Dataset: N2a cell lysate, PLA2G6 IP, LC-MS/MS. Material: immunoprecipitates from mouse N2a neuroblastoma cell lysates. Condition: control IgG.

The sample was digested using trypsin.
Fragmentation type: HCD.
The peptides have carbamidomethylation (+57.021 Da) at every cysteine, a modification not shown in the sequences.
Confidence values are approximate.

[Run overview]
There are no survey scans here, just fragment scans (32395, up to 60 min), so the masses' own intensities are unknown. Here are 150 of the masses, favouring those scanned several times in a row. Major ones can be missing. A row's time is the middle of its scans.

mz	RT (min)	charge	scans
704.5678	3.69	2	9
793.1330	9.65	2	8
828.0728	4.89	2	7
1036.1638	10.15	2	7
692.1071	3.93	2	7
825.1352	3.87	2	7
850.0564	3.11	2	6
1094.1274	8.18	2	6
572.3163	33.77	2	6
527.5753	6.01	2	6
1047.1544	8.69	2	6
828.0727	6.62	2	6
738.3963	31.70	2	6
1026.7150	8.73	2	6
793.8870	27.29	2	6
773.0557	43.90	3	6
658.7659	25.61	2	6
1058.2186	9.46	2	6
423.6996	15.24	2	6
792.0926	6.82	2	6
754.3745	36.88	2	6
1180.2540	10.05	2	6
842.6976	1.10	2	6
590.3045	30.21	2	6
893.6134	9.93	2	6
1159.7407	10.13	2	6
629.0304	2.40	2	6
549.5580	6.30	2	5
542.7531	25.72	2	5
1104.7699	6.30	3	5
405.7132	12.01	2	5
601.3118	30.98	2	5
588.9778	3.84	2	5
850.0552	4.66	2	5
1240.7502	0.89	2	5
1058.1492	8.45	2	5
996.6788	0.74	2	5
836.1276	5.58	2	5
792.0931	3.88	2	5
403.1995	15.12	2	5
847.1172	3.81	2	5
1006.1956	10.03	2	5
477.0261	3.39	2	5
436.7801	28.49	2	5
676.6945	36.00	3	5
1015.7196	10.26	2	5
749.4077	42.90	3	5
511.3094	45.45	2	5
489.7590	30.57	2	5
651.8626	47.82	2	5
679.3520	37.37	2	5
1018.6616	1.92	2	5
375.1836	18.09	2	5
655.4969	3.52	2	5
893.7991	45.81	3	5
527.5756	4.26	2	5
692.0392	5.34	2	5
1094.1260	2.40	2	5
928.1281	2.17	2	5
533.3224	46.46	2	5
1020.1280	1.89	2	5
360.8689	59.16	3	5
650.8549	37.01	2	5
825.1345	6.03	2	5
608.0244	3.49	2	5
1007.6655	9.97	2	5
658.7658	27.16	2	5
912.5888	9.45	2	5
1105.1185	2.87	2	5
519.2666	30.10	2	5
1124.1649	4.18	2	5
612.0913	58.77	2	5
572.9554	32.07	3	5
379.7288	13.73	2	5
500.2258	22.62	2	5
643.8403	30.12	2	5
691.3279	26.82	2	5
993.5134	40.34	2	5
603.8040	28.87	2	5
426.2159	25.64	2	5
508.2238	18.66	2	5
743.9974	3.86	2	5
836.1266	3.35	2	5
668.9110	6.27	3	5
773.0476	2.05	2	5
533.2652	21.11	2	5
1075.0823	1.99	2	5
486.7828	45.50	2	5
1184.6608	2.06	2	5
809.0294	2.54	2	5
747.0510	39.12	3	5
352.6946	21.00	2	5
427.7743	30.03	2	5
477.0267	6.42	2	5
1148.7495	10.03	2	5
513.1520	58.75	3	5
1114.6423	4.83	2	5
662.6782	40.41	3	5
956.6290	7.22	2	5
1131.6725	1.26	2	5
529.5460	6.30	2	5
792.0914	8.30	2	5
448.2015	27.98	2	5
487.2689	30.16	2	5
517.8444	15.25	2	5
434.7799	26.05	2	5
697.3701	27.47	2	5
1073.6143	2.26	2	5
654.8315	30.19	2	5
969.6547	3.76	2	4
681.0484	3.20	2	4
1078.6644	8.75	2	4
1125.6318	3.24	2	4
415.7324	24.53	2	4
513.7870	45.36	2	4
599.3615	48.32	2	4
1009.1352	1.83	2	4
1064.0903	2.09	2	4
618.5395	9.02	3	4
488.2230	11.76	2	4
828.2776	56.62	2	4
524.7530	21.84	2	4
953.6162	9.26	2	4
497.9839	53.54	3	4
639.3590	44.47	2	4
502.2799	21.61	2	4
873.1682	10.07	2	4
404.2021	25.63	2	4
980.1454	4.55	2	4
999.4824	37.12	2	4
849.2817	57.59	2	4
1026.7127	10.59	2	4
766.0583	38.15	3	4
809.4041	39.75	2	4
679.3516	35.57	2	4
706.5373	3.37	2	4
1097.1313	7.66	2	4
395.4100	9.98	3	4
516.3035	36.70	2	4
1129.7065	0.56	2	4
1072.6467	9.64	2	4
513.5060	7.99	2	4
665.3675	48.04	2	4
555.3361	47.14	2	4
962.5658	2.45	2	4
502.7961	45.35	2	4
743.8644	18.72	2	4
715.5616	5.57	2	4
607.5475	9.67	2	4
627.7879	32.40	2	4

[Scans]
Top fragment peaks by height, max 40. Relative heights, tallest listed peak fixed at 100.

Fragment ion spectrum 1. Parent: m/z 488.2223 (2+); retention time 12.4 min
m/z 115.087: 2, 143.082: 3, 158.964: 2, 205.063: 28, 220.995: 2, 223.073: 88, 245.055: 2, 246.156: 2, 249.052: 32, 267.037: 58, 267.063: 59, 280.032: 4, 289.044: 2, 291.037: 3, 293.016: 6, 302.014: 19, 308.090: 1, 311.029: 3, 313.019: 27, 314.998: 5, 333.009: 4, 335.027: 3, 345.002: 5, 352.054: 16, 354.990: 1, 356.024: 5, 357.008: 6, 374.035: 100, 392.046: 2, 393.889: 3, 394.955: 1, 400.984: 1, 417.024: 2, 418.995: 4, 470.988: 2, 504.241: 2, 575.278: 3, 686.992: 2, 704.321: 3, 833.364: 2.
What each peak is:
y2 +AR	246.156
y4 +EE	504.241
y5 +A	575.278
y6 +E	704.321
y7 +E	833.364
b2 +AA	143.082
a2	115.087
Peptide call: AAEEAEEAR - probable
Protein: Plectin (Plec, Q9QXS1)

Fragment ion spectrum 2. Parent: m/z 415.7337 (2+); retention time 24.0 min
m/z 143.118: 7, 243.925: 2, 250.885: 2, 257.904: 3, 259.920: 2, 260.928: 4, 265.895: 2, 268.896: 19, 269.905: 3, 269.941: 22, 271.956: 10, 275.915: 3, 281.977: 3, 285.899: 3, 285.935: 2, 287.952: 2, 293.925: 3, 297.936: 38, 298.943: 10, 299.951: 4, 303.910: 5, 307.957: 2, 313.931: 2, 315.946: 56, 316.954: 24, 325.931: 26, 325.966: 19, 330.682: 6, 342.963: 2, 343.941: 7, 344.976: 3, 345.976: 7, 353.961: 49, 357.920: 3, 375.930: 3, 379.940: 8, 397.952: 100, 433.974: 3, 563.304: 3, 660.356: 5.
What each peak is:
y5	563.304
y6 +P	660.356
y6++	330.682
a2	143.118
Peptide call: GLPSSIEK - probable
Protein: Anti-dectin-1 15E2 heavy chain (A0A097PUH2)

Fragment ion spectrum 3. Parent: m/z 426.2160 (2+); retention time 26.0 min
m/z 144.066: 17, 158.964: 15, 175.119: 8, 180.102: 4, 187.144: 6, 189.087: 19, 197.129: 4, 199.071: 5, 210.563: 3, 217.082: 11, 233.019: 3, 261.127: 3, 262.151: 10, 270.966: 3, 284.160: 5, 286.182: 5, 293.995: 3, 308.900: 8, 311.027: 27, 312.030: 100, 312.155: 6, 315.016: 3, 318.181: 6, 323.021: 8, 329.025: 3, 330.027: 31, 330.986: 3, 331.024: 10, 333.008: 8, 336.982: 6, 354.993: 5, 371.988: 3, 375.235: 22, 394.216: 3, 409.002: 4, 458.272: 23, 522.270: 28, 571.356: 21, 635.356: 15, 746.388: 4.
What each peak is:
y1 +R	175.119
y2 +S	262.151
y3 +I	375.235
y4 +M[Oxidation]	522.270
y5 +L	635.356
y5++	318.181
b2 +DT	217.082
y4-CH4SO	458.272
y5-CH4SO	571.356
y5-CH4SO++	286.182
b2-H2O	199.071
b3-H2O	312.155
a2	189.087
Peptide call: DTLM[Oxidation]ISR - secure

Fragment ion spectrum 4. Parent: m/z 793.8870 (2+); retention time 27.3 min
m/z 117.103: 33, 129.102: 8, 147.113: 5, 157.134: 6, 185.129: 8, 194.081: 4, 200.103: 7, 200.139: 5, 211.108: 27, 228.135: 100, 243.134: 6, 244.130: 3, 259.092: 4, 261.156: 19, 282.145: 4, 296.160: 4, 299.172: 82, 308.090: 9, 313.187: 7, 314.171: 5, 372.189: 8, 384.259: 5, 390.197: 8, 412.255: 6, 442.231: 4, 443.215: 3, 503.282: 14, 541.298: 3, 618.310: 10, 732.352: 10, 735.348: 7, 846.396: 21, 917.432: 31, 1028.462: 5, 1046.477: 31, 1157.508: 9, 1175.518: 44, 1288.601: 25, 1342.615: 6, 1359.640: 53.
What each peak is:
y1 +K	147.113
y2 +N	261.156
y3 +E	390.197
y4 +L	503.282
y5 +D	618.310
y6 +N	732.352
y7 +N	846.396
y8 +A	917.432
y9 +E	1046.477
y10 +E	1175.518
y11 +L	1288.601
y12 +A	1359.640
b2 +VQ	228.135
b3 +A	299.172
b4 +L	412.255
b5 +E	541.298
y1-H2O	129.102
y2-NH3	244.130
y3-H2O	372.189
y9-H2O	1028.462
y10-H2O	1157.508
y12-NH3	1342.615
y13-H2O++	735.348
b2-NH3	211.108
b3-NH3	282.145
a2	200.139
a4	384.259
int. AL-CO	157.134
int. AL	185.129
int. QA	200.103
int. LE	243.134
int. EE	259.092
int. ALE-H2O	296.160
int. QAL	313.187
int. ALE	314.171
int. QALE	442.231
int. ALEE	443.215
Peptide call: VQALEEANNDLENK - secure
Protein: Keratin, type I cytoskeletal 9 (KRT9, P35527, Homo sapiens) (or a close relative), a common contaminant

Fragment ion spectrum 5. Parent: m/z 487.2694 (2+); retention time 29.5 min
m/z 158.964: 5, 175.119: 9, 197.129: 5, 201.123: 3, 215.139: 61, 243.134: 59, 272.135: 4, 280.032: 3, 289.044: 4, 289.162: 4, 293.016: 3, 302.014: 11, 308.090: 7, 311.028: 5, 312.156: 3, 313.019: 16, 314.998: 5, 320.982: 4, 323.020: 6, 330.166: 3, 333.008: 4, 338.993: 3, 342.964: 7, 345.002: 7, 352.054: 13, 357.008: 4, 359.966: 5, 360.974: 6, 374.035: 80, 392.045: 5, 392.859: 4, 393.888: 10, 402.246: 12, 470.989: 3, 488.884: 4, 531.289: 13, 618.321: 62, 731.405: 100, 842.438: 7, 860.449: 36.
What each peak is:
y1 +R	175.119
y2 +N	289.162
y3 +L	402.246
y4 +E	531.289
y5 +S	618.321
y6 +I	731.405
y7 +E	860.449
b2 +IE	243.134
y2-NH3	272.135
y7-H2O	842.438
a2	215.139
int. IS	201.123
int. EIS-H2O	312.156
int. EIS	330.166
Peptide call: IEISELNR - secure
Protein: Keratin, type II cytoskeletal 1 (KRT1, P04264, Homo sapiens) (or a close relative), a common contaminant

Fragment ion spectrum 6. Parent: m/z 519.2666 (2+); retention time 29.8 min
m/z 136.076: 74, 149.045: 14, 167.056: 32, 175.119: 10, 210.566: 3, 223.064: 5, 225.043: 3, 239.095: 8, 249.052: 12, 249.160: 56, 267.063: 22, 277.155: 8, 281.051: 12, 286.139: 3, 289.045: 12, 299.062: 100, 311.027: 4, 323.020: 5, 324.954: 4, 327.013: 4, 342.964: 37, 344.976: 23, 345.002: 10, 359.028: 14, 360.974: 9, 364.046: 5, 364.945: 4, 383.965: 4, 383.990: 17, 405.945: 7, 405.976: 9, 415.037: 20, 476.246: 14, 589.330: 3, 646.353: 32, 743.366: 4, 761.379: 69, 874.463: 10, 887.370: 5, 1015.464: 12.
What each peak is:
y1 +R	175.119
y4 +TAE	476.246
y5 +L	589.330
y6 +G	646.353
y7 +D	761.379
y8 +L	874.463
b2 +YL	277.155
y7-H2O	743.366
a2	249.160
int. LDG	286.139
imm(Y)	136.076
Peptide call: YLDGLTAER - secure
Protein: Keratin, type II cytoskeletal 2 epidermal (KRT2, P35908, Homo sapiens) (or a close relative), a common contaminant

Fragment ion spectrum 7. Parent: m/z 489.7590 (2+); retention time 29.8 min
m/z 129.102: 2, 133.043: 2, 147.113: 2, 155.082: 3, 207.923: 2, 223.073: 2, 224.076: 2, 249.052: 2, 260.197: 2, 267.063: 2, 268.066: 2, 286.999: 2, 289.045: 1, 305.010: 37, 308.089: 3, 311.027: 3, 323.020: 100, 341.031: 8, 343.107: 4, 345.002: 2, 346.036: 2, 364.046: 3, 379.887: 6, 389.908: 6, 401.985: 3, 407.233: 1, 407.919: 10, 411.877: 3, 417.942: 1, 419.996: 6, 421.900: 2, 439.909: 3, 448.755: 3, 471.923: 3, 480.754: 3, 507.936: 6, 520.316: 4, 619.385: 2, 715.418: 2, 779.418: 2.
What each peak is:
y1 +K	147.113
y2 +I	260.197
y3 +M[Oxidation]	407.233
y4 +L	520.316
y5 +V	619.385
y6 +C	779.418
y1-H2O	129.102
y6-CH4SO	715.418
b3-NH3	343.107
precursor-H2O++	480.754
imm(C(cam))	133.043
Peptide call: QACVLM[Oxidation]IK - probable
Protein: Myosin-9 (Myh9, Q8VDD5)

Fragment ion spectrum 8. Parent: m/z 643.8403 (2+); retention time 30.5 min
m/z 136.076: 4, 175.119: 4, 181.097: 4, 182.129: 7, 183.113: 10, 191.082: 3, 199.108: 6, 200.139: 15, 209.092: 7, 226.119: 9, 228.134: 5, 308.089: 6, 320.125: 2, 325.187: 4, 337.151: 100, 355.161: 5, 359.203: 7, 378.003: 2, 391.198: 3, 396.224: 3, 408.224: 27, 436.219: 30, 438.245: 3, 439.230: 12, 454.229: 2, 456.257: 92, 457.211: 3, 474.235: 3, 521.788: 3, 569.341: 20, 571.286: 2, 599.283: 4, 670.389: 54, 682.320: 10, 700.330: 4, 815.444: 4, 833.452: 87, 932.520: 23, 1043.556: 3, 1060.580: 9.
What each peak is:
y1 +R	175.119
y3 +PS	359.203
y4 +P	456.257
y5 +L	569.341
y6 +T	670.389
y7 +Y	833.452
y8 +V	932.520
y9 +Q	1060.580
b3 +EPQ	355.161
b4 +V	454.229
y4-H2O	438.245
y4-NH3	439.230
y7-H2O	815.444
y7-H2O++	408.224
y9-NH3	1043.556
y9-H2O++	521.788
b2-H2O	209.092
b3-H2O	337.151
b4-H2O	436.219
b5-H2O	599.283
b6-H2O	700.330
a2	199.108
int. QV-CO	200.139
int. PQ	226.119
int. QV	228.134
int. PQV	325.187
int. QVY	391.198
imm(Y)	136.076
Peptide call: EPQVYTLPPSR - secure
Protein: IgG2 (IGHG2, A0A4E9G461)

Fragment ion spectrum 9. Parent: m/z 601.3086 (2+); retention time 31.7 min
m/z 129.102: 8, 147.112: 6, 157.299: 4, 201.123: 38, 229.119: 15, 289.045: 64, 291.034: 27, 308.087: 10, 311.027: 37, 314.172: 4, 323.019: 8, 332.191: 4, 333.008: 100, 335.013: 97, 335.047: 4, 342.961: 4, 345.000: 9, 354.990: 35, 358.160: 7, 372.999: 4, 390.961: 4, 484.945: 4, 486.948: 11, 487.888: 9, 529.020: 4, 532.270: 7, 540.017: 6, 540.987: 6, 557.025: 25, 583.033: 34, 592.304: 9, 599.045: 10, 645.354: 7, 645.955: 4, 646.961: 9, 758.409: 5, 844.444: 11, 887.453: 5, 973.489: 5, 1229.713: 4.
What each peak is:
y1 +K	147.112
y3 +AN	332.191
y5 +EA	532.270
y6 +I	645.354
y8 +AQ	844.444
y9 +E	973.489
b2 +DL	229.119
b3 +E	358.160
y1-H2O	129.102
y6-H2O++	314.172
a2	201.123
precursor-H2O++	592.304
Peptide call: DLEAQIEAANK - secure
Protein: Myosin-10 (Myh10, Q61879)

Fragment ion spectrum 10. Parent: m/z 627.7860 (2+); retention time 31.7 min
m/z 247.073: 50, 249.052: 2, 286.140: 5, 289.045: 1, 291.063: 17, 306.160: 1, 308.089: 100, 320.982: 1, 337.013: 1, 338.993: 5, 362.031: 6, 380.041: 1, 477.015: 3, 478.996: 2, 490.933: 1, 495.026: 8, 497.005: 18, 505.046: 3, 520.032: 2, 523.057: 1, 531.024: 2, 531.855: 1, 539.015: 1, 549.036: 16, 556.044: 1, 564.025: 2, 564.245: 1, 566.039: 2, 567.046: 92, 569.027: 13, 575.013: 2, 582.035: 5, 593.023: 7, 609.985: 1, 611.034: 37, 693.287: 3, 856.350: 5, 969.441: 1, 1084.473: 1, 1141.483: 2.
What each peak is:
y2 +MR	306.160
y4 +EE	564.245
y5 +E	693.287
y6 +Y	856.350
y7 +L	969.441
y9 +GD	1141.483
b3 +LGD	286.140
Peptide call: LGDLYEEEMR - probable
Protein: Vimentin (Vim, P20152)

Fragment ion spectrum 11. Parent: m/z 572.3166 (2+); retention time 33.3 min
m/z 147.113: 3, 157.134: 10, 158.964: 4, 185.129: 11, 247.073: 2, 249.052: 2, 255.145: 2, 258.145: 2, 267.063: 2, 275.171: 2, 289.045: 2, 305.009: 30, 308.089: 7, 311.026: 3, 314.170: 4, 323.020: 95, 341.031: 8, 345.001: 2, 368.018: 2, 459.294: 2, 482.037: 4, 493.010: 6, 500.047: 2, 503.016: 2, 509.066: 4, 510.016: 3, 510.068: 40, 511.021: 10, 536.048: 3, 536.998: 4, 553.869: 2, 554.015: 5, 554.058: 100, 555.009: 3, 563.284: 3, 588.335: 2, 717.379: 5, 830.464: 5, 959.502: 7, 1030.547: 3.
What each peak is:
y1 +K	147.113
y2 +Q	275.171
y4 +AL	459.294
y5 +E	588.335
y6 +E	717.379
y7 +L	830.464
y8 +E	959.502
y9 +A	1030.547
b2 +LA	185.129
b3 +E	314.170
y2-NH3	258.145
a2	157.134
Peptide call: LAELEEALQK - probable
Protein: Keratin, type II cytoskeletal 5 (KRT5, P13647, Homo sapiens) (or a close relative), a common contaminant

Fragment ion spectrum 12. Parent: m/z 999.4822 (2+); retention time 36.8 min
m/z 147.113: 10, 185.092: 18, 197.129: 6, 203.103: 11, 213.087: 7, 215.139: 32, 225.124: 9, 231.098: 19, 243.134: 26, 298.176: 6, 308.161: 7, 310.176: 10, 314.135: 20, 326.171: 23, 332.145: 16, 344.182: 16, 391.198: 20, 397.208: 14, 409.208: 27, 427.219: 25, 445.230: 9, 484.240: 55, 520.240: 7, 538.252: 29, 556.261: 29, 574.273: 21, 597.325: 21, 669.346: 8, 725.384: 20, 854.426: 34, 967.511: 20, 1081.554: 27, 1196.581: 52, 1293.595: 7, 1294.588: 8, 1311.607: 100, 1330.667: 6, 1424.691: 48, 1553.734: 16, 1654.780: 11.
What each peak is:
y1 +K	147.113
y2 +Y	310.176
y3 +S	397.208
y4 +S	484.240
y5 +I	597.325
y6 +Q	725.384
y7 +E	854.426
y8 +I	967.511
y9 +N	1081.554
y10 +N[Deamidated]	1196.581
y11 +D	1311.607
y12 +I	1424.691
y13 +E	1553.734
y14 +T	1654.780
b2 +EL	243.134
b3 +T	344.182
b4 +T	445.230
b5 +E	574.273
y11-H2O	1293.595
y11-NH3	1294.588
b2-H2O	225.124
b3-H2O	326.171
b4-H2O	427.219
b5-H2O	556.261
b6-H2O	669.346
a2	215.139
int. TT-H2O	185.092
int. TT	203.103
int. TE-H2O	213.087
int. TE	231.098
int. TTE-H2O	314.135
int. TTE	332.145
Peptide call: ELTTEIDN[Deamidated]NIEQISSYK - probable; alternatively ELTTEIDNN[Deamidated]IEQISSYK - outside chance
Protein: Keratin, type I cytoskeletal 10 (KRT10, P13645, Homo sapiens) (or a close relative), a common contaminant

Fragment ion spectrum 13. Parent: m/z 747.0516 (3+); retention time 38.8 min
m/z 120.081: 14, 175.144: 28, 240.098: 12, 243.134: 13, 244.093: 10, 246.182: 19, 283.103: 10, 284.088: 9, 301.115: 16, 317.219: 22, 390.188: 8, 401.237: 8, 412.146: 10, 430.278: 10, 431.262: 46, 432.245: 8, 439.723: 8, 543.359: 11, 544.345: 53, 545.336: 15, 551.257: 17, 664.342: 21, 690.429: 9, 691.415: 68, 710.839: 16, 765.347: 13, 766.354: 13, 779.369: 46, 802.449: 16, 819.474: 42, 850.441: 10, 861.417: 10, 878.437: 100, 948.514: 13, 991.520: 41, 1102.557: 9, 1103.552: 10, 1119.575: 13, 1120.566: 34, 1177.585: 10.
What each peak is:
y3 +LGK	317.219
y7	819.474
y9 +GD	991.520
b7	779.369
b7++	390.188
b8 +V	878.437
b8++	439.723
b13++	710.839
y7-NH3	802.449
b8-NH3	861.417
a8	850.441
Peptide call: NKDGHINVQELGDVM[Oxidation]KQLGK - probable
Protein: Calm5 protein (Calm5, B9EI00)

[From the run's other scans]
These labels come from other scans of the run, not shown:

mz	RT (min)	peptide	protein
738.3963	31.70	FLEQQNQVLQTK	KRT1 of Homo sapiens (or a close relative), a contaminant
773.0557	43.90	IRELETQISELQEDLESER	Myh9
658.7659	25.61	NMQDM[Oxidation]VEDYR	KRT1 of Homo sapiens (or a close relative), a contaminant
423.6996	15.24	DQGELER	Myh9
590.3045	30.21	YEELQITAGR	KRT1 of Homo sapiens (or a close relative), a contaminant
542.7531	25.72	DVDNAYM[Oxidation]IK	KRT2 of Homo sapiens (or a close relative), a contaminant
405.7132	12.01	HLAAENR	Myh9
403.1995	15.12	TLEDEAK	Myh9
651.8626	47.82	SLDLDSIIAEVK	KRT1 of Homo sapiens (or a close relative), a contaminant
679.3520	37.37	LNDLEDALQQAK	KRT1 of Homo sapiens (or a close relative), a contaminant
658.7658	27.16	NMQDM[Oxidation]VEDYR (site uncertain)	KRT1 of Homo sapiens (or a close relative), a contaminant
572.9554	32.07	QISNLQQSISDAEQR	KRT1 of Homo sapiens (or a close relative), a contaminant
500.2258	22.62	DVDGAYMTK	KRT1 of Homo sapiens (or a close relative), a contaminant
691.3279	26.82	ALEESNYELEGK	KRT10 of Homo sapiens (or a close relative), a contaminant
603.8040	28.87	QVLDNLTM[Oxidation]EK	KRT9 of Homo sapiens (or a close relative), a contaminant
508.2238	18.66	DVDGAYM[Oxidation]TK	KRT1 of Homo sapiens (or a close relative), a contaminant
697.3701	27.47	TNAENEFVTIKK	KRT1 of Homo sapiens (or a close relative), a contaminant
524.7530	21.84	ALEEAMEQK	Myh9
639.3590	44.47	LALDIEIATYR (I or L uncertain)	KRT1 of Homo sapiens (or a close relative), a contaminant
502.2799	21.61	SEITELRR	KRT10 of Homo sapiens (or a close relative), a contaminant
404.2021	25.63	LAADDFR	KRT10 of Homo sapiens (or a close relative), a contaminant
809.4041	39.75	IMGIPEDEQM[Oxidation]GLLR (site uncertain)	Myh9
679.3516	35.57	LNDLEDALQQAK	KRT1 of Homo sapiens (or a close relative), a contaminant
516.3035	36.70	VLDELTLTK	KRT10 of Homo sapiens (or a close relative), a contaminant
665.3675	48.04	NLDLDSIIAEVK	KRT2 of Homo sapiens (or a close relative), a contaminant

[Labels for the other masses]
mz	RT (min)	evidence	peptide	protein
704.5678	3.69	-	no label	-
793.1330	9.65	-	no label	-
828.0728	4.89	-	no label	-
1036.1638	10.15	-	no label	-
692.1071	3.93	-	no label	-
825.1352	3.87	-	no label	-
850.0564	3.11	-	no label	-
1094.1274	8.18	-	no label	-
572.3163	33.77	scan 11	LAELEEALQK	KRT5 of Homo sapiens (or a close relative), a contaminant
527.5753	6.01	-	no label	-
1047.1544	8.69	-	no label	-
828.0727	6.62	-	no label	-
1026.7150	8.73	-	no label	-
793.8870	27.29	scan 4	VQALEEANNDLENK	KRT9 of Homo sapiens (or a close relative), a contaminant
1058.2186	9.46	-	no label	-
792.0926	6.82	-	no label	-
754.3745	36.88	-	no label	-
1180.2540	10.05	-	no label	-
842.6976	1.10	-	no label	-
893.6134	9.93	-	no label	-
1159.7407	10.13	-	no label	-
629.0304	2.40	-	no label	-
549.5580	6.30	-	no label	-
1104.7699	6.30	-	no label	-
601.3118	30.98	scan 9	DLEAQIEAANK	Myh10
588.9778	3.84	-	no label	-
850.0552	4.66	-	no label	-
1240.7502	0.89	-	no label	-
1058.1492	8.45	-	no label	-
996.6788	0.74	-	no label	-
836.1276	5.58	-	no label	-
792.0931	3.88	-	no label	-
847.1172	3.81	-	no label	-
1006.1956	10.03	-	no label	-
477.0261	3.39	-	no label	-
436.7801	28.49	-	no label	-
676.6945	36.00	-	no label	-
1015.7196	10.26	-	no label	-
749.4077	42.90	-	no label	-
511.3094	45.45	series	likely an ethoxylated polymer, in a series 44.026 Da apart in neutral mass	-
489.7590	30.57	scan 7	QACVLM[Oxidation]IK	Myh9
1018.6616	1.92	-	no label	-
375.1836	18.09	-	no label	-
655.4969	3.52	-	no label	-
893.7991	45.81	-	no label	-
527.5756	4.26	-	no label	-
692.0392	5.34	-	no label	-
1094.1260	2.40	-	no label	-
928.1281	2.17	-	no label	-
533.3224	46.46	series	likely an ethoxylated polymer, in a series 44.026 Da apart in neutral mass	-
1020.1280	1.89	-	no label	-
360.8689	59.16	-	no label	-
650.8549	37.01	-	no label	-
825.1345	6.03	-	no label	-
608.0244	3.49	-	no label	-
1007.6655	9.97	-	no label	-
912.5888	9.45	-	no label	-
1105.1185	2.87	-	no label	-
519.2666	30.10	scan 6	YLDGLTAER	KRT2 of Homo sapiens (or a close relative), a contaminant
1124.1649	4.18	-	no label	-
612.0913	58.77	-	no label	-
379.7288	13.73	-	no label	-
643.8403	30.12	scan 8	EPQVYTLPPSR	IGHG2
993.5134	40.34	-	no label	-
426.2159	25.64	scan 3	DTLM[Oxidation]ISR	-
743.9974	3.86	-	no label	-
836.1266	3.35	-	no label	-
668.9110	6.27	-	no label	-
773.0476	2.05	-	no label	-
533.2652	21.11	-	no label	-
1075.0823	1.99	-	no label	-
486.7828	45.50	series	likely an ethoxylated polymer, in a series 44.026 Da apart in neutral mass	-
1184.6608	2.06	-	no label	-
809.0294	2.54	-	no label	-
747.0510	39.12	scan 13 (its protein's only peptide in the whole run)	NKDGHINVQELGDVM[Oxidation]KQLGK	Calm5 (rests on one peptide)
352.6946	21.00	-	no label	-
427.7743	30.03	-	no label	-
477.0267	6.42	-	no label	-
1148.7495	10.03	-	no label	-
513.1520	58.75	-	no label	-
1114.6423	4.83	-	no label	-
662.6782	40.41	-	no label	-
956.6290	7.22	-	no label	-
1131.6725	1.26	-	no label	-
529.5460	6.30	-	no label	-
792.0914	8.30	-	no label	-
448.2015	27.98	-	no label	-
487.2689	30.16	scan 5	IEISELNR	KRT1 of Homo sapiens (or a close relative), a contaminant
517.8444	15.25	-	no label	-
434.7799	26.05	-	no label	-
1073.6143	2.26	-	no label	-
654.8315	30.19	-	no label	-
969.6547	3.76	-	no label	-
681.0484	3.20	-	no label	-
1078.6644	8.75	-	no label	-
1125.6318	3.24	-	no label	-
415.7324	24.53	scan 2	GLPSSIEK	Anti-dectin-1 15E2 heavy chain (A0A097PUH2)
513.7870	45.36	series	likely an ethoxylated polymer, in a series 44.026 Da apart in neutral mass	-
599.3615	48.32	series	likely an ethoxylated polymer, in a series 44.026 Da apart in neutral mass	-
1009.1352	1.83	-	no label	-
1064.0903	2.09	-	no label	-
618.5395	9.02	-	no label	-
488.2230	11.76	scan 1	AAEEAEEAR	Plec
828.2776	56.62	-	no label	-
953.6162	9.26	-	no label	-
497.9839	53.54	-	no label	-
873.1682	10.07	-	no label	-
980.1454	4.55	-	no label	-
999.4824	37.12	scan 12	ELTTEIDN[Deamidated]NIEQISSYK (site uncertain)	KRT10 of Homo sapiens (or a close relative), a contaminant
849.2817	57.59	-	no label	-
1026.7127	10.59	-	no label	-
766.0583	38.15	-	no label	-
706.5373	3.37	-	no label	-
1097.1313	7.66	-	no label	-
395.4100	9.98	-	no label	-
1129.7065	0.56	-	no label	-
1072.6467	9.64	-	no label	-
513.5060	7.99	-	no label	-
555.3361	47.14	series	likely an ethoxylated polymer, in a series 44.026 Da apart in neutral mass	-
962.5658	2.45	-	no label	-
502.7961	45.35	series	likely an ethoxylated polymer, in a series 44.026 Da apart in neutral mass	-
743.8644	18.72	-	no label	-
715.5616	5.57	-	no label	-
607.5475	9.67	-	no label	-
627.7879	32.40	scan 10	LGDLYEEEMR	Vim

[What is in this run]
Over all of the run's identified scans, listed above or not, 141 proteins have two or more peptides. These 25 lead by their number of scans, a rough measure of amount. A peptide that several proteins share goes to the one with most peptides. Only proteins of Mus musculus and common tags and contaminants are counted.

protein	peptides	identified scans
Myosin-9 (Myh9, Q8VDD5)	167	470
Plectin (Plec, Q9QXS1)	299	464
Keratin, type II cytoskeletal 1 (KRT1, P04264, Homo sapiens), a common contaminant	94	368
Myosin-10 (Myh10, Q61879)	118	232
Keratin, type I cytoskeletal 10 (KRT10, P13645, Homo sapiens), a common contaminant	68	232
Keratin, type I cytoskeletal 9 (KRT9, P35527, Homo sapiens), a common contaminant	67	230
Keratin, type II cytoskeletal 2 epidermal (KRT2, P35908, Homo sapiens), a common contaminant	61	151
Trypsin (P00761, Sus scrofa), a common contaminant	11	115
Albumin (ALB, P02769, Bos taurus), a common contaminant	44	73
Hornerin (HRNR, Q86YZ3, Homo sapiens), a common contaminant	32	65
Nestin (Nes, Q6P5H2)	51	64
Keratin, type II cytoskeletal 5 (KRT5, P13647, Homo sapiens), a common contaminant	38	64
Keratin, type I cytoskeletal 14 (KRT14, P02533, Homo sapiens), a common contaminant	34	64
Spectrin alpha chain, non-erythrocytic 1 (Sptan1, P16546)	58	60
Vimentin (Vim, P20152)	35	60
Desmoplakin (Dsp, E9Q557)	55	59
Microtubule-associated protein 1B (Map1b, P14873)	53	57
Unconventional myosin-Va (Myo5a, Q99104)	42	45
Drebrin (Dbn1, Q9QXS6)	33	45
Unconventional myosin-Ib (Myo1b, P46735)	38	43
Unconventional myosin-Ic (Myo1c, Q9WTI7)	37	42
Unconventional myosin-XVIIIa (Myo18a, Q9JMH9)	39	40
Alpha-actinin-4 (Actn4, P57780)	37	40
IgG2 (IGHG2, A0A4E9G461)	14	40
Filamin-A (Flna, Q8BTM8)	38	39